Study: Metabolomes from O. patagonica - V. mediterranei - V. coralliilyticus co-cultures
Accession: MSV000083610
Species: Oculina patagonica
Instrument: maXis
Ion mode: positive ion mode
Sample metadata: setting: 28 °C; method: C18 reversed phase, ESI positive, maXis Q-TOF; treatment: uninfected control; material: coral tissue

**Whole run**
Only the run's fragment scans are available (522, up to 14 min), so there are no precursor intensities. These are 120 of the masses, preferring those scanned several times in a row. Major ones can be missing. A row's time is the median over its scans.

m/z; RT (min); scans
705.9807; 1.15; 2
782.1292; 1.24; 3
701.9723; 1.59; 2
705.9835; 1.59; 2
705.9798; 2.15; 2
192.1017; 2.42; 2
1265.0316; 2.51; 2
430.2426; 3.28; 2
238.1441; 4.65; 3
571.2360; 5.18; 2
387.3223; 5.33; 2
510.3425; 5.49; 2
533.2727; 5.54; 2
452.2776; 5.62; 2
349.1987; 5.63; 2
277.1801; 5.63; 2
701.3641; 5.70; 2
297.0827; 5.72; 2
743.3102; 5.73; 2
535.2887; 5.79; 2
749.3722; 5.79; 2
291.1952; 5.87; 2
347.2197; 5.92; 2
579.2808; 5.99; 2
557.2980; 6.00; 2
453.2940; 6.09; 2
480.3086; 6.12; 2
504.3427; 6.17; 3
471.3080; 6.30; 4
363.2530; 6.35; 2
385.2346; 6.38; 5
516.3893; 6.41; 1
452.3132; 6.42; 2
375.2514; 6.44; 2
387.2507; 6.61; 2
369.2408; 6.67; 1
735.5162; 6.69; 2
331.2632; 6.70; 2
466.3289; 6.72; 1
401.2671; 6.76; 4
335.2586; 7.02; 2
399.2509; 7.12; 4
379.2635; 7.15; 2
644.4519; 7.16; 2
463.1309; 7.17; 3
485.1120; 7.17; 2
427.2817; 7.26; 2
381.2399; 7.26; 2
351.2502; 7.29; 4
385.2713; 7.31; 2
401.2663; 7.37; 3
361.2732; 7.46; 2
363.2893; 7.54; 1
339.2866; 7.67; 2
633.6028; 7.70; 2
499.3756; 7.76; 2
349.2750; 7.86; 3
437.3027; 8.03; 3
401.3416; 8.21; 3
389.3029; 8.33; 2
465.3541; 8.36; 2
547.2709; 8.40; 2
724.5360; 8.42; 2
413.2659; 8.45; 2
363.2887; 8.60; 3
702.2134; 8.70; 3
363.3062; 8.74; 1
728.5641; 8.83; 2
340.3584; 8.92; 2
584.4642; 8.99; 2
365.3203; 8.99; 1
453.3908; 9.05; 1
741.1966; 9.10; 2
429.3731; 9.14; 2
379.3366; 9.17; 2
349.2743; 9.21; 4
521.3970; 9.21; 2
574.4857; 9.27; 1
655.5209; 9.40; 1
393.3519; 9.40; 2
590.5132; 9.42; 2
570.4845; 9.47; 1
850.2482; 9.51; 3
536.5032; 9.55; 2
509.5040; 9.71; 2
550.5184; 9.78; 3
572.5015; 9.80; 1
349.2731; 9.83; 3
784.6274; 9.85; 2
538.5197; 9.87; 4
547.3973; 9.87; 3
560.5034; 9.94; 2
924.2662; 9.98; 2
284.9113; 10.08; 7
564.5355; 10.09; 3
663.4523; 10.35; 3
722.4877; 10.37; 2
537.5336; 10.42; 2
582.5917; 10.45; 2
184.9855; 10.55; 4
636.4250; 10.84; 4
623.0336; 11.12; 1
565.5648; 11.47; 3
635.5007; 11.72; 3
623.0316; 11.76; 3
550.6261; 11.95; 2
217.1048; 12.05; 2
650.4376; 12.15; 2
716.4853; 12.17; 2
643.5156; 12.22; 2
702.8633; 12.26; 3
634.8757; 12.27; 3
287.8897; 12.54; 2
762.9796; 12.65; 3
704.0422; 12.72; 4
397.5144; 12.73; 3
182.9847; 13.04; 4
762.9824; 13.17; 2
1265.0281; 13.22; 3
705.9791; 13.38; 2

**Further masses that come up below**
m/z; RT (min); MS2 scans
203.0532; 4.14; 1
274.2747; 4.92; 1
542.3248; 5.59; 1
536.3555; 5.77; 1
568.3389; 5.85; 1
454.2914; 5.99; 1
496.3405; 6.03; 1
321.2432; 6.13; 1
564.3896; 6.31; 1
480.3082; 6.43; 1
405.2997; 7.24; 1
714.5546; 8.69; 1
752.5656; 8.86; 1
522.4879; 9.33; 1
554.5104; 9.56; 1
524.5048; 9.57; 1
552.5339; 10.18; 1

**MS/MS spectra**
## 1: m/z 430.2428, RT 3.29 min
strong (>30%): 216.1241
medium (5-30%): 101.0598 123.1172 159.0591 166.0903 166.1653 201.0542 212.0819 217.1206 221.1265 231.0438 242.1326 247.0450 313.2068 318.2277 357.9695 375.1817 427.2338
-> [M+H]+ of C21H35NO8, probably COC(=O)CCC(=O)OCCN1C(C)(C)CC(OC(=O)CCC(=O)OC)CC1(C)C. A better scan would help confirm this.
Ranked candidates for C21H35NO8 [M+H]+:
  COC(=O)CCC(=O)OCCN1C(C)(C)CC(OC(=O)CCC(=O)OC)CC1(C)C (0.73)
  something else (0.27)
Peaks:
  m/z 101.0598 C5H9O2+
  m/z 123.1172 C9H15+
  m/z 201.0542 C12H9O3+
  m/z 216.1241 C10H18NO4+
  m/z 247.0450 C9H11O8+
  m/z 318.2277 C16H32NO5+

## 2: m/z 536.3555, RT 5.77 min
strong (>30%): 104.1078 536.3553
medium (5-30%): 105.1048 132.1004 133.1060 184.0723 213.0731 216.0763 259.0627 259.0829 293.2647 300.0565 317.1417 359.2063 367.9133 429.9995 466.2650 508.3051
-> [M+H]+ of C30H49NO7; a weak lead is LDGCC 20:5, CCC=CCC=CCC=CCC=CCC=CCCCC(=O)OCC(O)COC(OCC[N+](C)(C)C)C(=O)[O-] or something close to it. A better scan would help confirm this.
Ranked candidates for C30H49NO7 [M+H]+:
  LDGCC 20:5, CCC=CCC=CCC=CCC=CCC=CCCCC(=O)OCC(O)COC(OCC[N+](C)(C)C)C(=O)[O-] (0.11)
  something else (0.89)
Peaks:
  m/z 104.1078 C5H14NO+
  m/z 259.0829 C11H15O7+
  m/z 359.2063 C18H31O7+
  m/z 536.3553 C30H50NO7+ precursor

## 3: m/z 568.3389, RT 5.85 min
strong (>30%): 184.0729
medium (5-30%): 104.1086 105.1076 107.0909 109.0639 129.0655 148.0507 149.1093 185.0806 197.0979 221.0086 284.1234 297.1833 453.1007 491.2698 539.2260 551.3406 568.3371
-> Likely the lipid LPC 22:6 (C30H50NO7P, [M+H]+).
Peaks:
  m/z 109.0639 C7H9O+
  m/z 184.0729 C5H15NO4P+
  m/z 185.0806 C9H13O4+
  m/z 197.0979 C14H13O+
  m/z 568.3371 C30H51NO7P+ precursor

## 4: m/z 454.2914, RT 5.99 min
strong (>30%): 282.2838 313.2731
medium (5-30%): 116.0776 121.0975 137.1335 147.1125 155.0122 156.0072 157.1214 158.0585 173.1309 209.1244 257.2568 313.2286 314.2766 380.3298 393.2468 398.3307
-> Level 3: LPE 16:0 | C21H44NO7P | [M+H]+.
Peaks:
  m/z 137.1335 C10H17+
  m/z 157.1214 C9H17O2+
  m/z 158.0585 C3H13NO4P+
  m/z 313.2731 C19H37O3+

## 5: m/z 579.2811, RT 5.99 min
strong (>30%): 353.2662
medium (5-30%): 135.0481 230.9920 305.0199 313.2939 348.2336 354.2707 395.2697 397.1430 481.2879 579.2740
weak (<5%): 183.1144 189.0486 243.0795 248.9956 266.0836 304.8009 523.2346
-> Tentatively the lipid SQMG 16:0 (C25H48O11S, [M+Na]+).
Peaks:
  m/z 135.0481 C5H11O2S+
  m/z 313.2939 C20H41S+

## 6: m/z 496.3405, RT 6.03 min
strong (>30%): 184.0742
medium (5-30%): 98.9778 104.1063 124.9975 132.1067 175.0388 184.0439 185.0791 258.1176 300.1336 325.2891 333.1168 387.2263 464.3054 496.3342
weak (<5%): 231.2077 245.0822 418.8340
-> lysophosphatidylcholine; LPC 16:0; C24H50NO7P; [M+H]+.
Peaks:
  m/z 104.1063 C5H14NO+
  m/z 175.0388 C10H7O3+
  m/z 184.0742 C5H15NO4P+

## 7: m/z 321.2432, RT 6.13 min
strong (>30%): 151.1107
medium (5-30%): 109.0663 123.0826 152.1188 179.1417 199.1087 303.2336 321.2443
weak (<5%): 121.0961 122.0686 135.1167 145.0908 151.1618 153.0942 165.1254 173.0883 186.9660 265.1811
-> [M+H]+ of C20H32O3; a weak lead is 11-(3,4-dimethyl-5-propylfuran-2-yl)undec-10-enoic acid, CCCc1oc(C=CCCCCCCCCC(=O)O)c(C)c1C or something close to it.
Peaks:
  m/z 109.0663 C7H9O+
  m/z 135.1167 C10H15+
  m/z 151.1107 C10H15O+
  m/z 179.1417 C12H19O+
  m/z 265.1811 C16H25O3+ (C4H8 lost)
  m/z 303.2336 C20H31O2+ (H2O lost)
  m/z 321.2443 C20H33O3+ precursor

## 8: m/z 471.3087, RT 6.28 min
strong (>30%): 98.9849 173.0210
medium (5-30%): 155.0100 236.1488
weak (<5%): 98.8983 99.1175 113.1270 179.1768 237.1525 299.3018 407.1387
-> Tentatively the lipid LPG O-16:0 (C22H47O8P, [M+H]+).
Peaks:
  m/z 98.9849 H4O4P+
  m/z 155.0100 C3H8O5P+
  m/z 173.0210 C3H10O6P+

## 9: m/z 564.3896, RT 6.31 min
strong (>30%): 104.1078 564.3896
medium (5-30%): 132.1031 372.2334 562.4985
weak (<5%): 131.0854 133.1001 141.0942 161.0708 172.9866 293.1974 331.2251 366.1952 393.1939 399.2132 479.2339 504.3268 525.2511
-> [M+H]+ of C32H53NO7; a weak lead is LDGCC 22:5, CCC=CCC=CCC=CCC=CCC=CCCCCCC(=O)OCC(O)COC(OCC[N+](C)(C)C)C(=O)[O-] or something close to it.
Ranked candidates for C32H53NO7 [M+H]+:
  LDGCC 22:5, CCC=CCC=CCC=CCC=CCC=CCCCCCC(=O)OCC(O)COC(OCC[N+](C)(C)C)C(=O)[O-] (0.10)
  something else (0.90)
Peaks:
  m/z 104.1078 C5H14NO+
  m/z 131.0854 C10H11+
  m/z 132.1031 C6H14NO2+
  m/z 133.1001 C10H13+
  m/z 293.1974 C14H29O6+
  m/z 331.2251 C21H31O3+
  m/z 393.1939 C21H29O7+
  m/z 564.3896 C32H54NO7+ precursor

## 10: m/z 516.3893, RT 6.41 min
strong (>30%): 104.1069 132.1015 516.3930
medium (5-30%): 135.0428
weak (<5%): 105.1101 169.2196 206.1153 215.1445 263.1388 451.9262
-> [M+H]+ of C28H53NO7; a weak lead is LDGCC 18:1, CCCCCCCCC=CCCCCCCCC(=O)OCC(O)COC(OCC[N+](C)(C)C)C(=O)[O-] or something close to it. A better scan would help confirm this.
Ranked candidates for C28H53NO7 [M+H]+:
  LDGCC 18:1, CCCCCCCCC=CCCCCCCCC(=O)OCC(O)COC(OCC[N+](C)(C)C)C(=O)[O-] (0.13)
  something else (0.87)
Peaks:
  m/z 104.1069 C5H14NO+
  m/z 132.1015 C6H14NO2+
  m/z 135.0428 C8H7O2+
  m/z 516.3930 C28H54NO7+ precursor

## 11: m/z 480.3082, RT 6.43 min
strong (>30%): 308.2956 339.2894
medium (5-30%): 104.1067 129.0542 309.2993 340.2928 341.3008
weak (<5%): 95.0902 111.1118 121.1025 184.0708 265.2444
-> Level 3: LPE 18:1 | C23H46NO7P | [M+H]+.
Peaks:
  m/z 129.0542 C6H9O3+
  m/z 308.2956 C20H38NO+
  m/z 339.2894 C21H39O3+

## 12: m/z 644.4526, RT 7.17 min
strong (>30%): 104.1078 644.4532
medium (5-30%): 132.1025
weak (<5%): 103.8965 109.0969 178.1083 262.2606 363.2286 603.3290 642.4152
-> Likely CCC=CCC=CCC=CCC=CCC=CCC=CCC=CCCCCCC(=O)OCC(O)COC(OCC[N+](C)(C)C)C(=O)[O-] or a close isomer (C38H61NO7, [M+H]+).
Peaks:
  m/z 104.1078 C5H14NO+
  m/z 132.1025 C6H14NO2+
  m/z 644.4532 C38H62NO7+ precursor

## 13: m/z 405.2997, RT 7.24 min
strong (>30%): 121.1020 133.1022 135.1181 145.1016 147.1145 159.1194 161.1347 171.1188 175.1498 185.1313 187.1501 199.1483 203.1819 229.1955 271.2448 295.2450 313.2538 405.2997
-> Tentatively the lipid MG 22:5 (C25H40O4, [M+H]+). Much of the strong signal is not assigned to this ion.

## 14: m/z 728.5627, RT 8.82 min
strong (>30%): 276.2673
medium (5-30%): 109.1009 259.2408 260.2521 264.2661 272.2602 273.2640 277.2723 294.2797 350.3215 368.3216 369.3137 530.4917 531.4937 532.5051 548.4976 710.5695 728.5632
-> [M+H]+ of HexCer 35:2;O3, C41H77NO9.
Peaks:
  m/z 109.1009 C8H13+
  m/z 259.2408 C19H31+
  m/z 272.2602 C16H34NO2+
  m/z 276.2673 C19H34N+
  m/z 294.2797 C19H36NO+
  m/z 369.3137 C26H41O+
  m/z 530.4917 C35H64NO2+
  m/z 532.5051 C35H66NO2+
  m/z 728.5632 C41H78NO9+ precursor

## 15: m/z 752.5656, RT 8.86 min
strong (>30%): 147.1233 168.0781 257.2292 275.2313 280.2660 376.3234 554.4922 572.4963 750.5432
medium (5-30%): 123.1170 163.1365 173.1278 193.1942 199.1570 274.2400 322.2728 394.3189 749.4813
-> Likely the lipid HexCer 37:4;O3 (C43H77NO9, [M+H]+). A better scan would help confirm this.
Peaks:
  m/z 123.1170 C9H15+
  m/z 193.1942 C14H25+
  m/z 274.2400 C15H32NO3+
  m/z 280.2660 C18H34NO+
  m/z 322.2728 C20H36NO2+
  m/z 376.3234 C24H42NO2+
  m/z 394.3189 C20H44NO6+
  m/z 554.4922 C37H64NO2+

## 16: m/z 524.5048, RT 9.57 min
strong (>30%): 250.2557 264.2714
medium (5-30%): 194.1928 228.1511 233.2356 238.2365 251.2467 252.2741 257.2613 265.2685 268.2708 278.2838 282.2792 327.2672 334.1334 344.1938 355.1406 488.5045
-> Cer 33:1;O2, C33H65NO3, [M+H]+; ceramide by its class-specific fragments.
Peaks:
  m/z 278.2838 C19H36N+
  m/z 282.2792 C18H36NO+

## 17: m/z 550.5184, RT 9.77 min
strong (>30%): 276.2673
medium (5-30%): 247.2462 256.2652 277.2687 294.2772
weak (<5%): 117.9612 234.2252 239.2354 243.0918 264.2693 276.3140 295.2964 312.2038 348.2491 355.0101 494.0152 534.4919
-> Likely the lipid Cer 35:2;O2 (C35H67NO3, [M+H]+). A better scan would help confirm this.
Peaks:
  m/z 239.2354 C16H31O+
  m/z 256.2652 C16H34NO+
  m/z 276.2673 C19H34N+
  m/z 294.2772 C19H36NO+

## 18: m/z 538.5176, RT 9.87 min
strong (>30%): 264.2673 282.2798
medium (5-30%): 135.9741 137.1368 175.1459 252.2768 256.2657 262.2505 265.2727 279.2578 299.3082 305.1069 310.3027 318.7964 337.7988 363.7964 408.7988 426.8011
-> The fragments point to ceramide: Cer 18:1;O2/16:0, C34H67NO3, [M+H]+.
Peaks:
  m/z 256.2657 C16H34NO+
  m/z 264.2673 C18H34N+
  m/z 282.2798 C18H36NO+

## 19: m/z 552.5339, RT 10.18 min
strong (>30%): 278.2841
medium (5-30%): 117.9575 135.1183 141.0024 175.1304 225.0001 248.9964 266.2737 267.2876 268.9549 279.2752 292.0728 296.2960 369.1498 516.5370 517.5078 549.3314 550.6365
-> Tentatively the lipid Cer 35:1;O2 (C35H69NO3, [M+H]+).
Peaks:
  m/z 135.1183 C10H15+
  m/z 278.2841 C19H36N+
  m/z 296.2960 C19H38NO+

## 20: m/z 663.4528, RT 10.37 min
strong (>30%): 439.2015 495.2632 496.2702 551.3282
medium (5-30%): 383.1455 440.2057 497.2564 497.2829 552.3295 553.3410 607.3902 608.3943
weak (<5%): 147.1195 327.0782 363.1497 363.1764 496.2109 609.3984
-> Tentative: Tris(2,4-di-tert-butylphenyl)phosphate (C42H63O4P, [M+H]+), c1cc(C(C)(C)C)cc(C(C)(C)C)c1OP(=O)(Oc1ccc(C(C)(C)C)cc1C(C)(C)C)Oc1ccc(C(C)(C)C)cc1C(C)(C)C, or a close isomer.
Peaks:
  m/z 439.2015 C26H32O4P+
  m/z 495.2632 C30H40O4P+
  m/z 551.3282 C34H48O4P+
  m/z 607.3902 C38H56O4P+ (C4H8 lost)

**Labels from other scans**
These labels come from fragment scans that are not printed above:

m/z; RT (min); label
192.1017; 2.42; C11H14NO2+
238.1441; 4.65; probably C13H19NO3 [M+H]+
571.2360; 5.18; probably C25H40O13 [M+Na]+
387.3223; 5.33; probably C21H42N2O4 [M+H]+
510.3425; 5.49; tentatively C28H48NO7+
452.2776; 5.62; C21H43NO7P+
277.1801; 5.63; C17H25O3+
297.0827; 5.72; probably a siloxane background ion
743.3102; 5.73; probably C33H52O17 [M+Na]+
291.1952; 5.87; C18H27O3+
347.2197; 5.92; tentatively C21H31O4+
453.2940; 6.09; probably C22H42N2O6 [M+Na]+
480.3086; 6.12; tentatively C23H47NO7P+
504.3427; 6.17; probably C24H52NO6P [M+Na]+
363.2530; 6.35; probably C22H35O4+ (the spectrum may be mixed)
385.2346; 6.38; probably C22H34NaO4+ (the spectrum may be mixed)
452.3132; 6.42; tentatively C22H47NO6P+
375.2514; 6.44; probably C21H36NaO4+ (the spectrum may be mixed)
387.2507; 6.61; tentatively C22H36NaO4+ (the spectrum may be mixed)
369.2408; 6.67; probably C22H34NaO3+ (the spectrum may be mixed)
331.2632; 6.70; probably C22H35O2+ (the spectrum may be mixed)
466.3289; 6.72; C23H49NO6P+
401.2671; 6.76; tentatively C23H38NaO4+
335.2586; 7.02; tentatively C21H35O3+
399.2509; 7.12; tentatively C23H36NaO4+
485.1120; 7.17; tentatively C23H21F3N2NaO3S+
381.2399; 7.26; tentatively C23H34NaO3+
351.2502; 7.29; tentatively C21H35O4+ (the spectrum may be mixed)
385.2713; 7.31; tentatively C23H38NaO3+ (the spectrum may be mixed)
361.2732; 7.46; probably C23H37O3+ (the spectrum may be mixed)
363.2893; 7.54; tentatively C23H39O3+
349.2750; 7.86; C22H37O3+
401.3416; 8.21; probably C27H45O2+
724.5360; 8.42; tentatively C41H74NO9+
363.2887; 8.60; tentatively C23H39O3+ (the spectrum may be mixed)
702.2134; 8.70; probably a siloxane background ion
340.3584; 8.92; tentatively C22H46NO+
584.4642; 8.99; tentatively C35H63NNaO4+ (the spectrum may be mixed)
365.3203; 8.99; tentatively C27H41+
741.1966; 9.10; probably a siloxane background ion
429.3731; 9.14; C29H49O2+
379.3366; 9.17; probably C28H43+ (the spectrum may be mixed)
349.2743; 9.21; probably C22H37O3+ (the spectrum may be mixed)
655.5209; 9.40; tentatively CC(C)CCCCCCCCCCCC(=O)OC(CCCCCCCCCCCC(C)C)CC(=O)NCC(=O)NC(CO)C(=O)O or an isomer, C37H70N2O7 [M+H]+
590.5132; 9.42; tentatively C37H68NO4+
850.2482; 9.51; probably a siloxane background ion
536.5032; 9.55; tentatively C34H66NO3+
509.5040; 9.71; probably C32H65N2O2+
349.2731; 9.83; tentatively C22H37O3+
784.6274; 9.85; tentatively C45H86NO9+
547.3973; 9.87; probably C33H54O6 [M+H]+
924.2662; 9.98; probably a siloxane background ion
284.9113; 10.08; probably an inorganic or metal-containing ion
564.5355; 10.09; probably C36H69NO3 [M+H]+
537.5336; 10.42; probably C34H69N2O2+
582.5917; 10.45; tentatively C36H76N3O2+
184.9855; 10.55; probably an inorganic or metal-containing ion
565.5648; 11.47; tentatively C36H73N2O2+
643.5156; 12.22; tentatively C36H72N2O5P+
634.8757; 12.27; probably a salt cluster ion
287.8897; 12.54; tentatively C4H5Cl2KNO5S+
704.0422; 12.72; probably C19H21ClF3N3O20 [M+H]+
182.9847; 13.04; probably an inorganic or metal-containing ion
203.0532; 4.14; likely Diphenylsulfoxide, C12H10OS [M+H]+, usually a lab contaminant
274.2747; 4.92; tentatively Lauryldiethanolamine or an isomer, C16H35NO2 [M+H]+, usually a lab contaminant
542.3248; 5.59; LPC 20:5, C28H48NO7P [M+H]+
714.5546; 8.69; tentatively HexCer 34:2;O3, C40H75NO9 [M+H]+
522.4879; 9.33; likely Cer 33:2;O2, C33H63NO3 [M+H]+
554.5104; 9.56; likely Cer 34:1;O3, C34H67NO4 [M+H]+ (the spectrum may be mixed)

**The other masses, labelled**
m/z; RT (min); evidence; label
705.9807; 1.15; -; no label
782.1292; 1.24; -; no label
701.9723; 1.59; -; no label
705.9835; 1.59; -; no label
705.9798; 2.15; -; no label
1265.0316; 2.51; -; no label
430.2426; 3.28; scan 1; likely COC(=O)CCC(=O)OCCN1C(C)(C)CC(OC(=O)CCC(=O)OC)CC1(C)C, C21H35NO8 [M+H]+, usually a lab contaminant
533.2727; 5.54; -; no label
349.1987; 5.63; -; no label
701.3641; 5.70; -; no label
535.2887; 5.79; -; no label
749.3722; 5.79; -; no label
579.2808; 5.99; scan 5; tentatively SQMG 16:0, C25H48O11S [M+Na]+
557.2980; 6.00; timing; probably [M+H]+ of the molecule that gives 579.2808 (tentatively SQMG 16:0)
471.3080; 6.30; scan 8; tentatively LPG O-16:0, C22H47O8P [M+H]+
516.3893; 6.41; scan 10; tentatively LDGCC 18:1 or an isomer, C28H53NO7 [M+H]+
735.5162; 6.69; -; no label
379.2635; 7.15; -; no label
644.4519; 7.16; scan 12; likely CCC=CCC=CCC=CCC=CCC=CCC=CCC=CCCCCCC(=O)OCC(O)COC(OCC[N+](C)(C)C)C(=O)[O-] or an isomer, C38H61NO7 [M+H]+
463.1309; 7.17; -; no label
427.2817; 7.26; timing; probably [M+Na]+ of the molecule that gives 405.2997 (tentatively MG 22:5)
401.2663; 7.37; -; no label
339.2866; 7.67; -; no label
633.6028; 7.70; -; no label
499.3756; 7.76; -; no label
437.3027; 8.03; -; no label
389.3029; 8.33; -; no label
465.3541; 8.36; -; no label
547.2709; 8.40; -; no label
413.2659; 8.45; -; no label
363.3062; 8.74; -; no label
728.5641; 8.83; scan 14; HexCer 35:2;O3, C41H77NO9 [M+H]+
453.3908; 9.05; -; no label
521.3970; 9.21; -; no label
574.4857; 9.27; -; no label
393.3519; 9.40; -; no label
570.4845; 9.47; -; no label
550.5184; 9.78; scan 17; likely Cer 35:2;O2, C35H67NO3 [M+H]+
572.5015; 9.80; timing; probably [M+Na]+ of the molecule that gives 550.5184 (likely Cer 35:2;O2)
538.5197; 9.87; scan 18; Cer 18:1;O2/16:0, C34H67NO3 [M+H]+
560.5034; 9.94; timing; probably [M+Na]+ of the molecule that gives 538.5197 (Cer 18:1;O2/16:0)
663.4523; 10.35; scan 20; tentatively Tris(2,4-di-tert-butylphenyl)phosphate or an isomer, C42H63O4P [M+H]+, usually a lab contaminant
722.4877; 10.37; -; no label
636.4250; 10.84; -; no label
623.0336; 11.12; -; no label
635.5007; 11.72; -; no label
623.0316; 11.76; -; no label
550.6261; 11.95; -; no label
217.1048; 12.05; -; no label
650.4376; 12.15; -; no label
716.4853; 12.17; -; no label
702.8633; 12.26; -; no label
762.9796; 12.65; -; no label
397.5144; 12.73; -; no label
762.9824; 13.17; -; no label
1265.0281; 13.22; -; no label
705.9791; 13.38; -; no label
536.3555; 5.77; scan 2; tentatively LDGCC 20:5 or an isomer, C30H49NO7 [M+H]+
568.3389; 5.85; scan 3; likely LPC 22:6, C30H50NO7P [M+H]+
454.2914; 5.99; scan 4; LPE 16:0, C21H44NO7P [M+H]+
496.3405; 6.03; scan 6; LPC 16:0, C24H50NO7P [M+H]+
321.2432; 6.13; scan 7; tentatively 11-(3,4-dimethyl-5-propylfuran-2-yl)undec-10-enoic acid or an isomer, C20H32O3 [M+H]+
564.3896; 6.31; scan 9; tentatively LDGCC 22:5 or an isomer, C32H53NO7 [M+H]+
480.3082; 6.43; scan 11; LPE 18:1, C23H46NO7P [M+H]+
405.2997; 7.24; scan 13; tentatively MG 22:5, C25H40O4 [M+H]+ (the spectrum may be mixed)
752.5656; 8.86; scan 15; likely HexCer 37:4;O3, C43H77NO9 [M+H]+
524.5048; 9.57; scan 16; Cer 33:1;O2, C33H65NO3 [M+H]+
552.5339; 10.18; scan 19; tentatively Cer 35:1;O2, C35H69NO3 [M+H]+

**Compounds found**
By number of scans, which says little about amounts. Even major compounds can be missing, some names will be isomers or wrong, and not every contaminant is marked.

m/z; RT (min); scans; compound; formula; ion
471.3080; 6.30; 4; tentatively LPG O-16:0; C22H47O8P; [M+H]+
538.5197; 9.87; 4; Cer 18:1;O2/16:0; C34H67NO3; [M+H]+
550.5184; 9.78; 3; likely Cer 35:2;O2; C35H67NO3; [M+H]+
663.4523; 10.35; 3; tentatively Tris(2,4-di-tert-butylphenyl)phosphate or an isomer, usually a lab contaminant; C42H63O4P; [M+H]+
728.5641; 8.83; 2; HexCer 35:2;O3; C41H77NO9; [M+H]+
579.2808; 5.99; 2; tentatively SQMG 16:0; C25H48O11S; [M+Na]+
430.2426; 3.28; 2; likely COC(=O)CCC(=O)OCCN1C(C)(C)CC(OC(=O)CCC(=O)OC)CC1(C)C, usually a lab contaminant; C21H35NO8; [M+H]+
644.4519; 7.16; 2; likely CCC=CCC=CCC=CCC=CCC=CCC=CCC=CCCCCCC(=O)OCC(O)COC(OCC[N+](C)(C)C)C(=O)[O-] or an isomer; C38H61NO7; [M+H]+
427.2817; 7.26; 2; tentatively MG 22:5 (the spectrum may be mixed); C25H40O4; probably [M+Na]+
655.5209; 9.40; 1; tentatively CC(C)CCCCCCCCCCCC(=O)OC(CCCCCCCCCCCC(C)C)CC(=O)NCC(=O)NC(CO)C(=O)O or an isomer; C37H70N2O7; [M+H]+
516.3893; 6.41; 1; tentatively LDGCC 18:1 or an isomer; C28H53NO7; [M+H]+
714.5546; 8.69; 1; tentatively HexCer 34:2;O3; C40H75NO9; [M+H]+
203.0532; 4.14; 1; likely Diphenylsulfoxide, usually a lab contaminant; C12H10OS; [M+H]+
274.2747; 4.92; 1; tentatively Lauryldiethanolamine or an isomer, usually a lab contaminant; C16H35NO2; [M+H]+
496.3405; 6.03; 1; LPC 16:0; C24H50NO7P; [M+H]+
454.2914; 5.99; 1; LPE 16:0; C21H44NO7P; [M+H]+
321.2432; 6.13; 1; tentatively 11-(3,4-dimethyl-5-propylfuran-2-yl)undec-10-enoic acid or an isomer; C20H32O3; [M+H]+
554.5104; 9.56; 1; likely Cer 34:1;O3 (the spectrum may be mixed); C34H67NO4; [M+H]+
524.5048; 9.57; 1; Cer 33:1;O2; C33H65NO3; [M+H]+
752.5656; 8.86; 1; likely HexCer 37:4;O3; C43H77NO9; [M+H]+
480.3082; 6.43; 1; LPE 18:1; C23H46NO7P; [M+H]+
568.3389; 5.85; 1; likely LPC 22:6; C30H50NO7P; [M+H]+
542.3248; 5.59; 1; LPC 20:5; C28H48NO7P; [M+H]+
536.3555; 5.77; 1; tentatively LDGCC 20:5 or an isomer; C30H49NO7; [M+H]+
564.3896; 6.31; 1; tentatively LDGCC 22:5 or an isomer; C32H53NO7; [M+H]+
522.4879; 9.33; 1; likely Cer 33:2;O2; C33H63NO3; [M+H]+
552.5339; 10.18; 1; tentatively Cer 35:1;O2; C35H69NO3; [M+H]+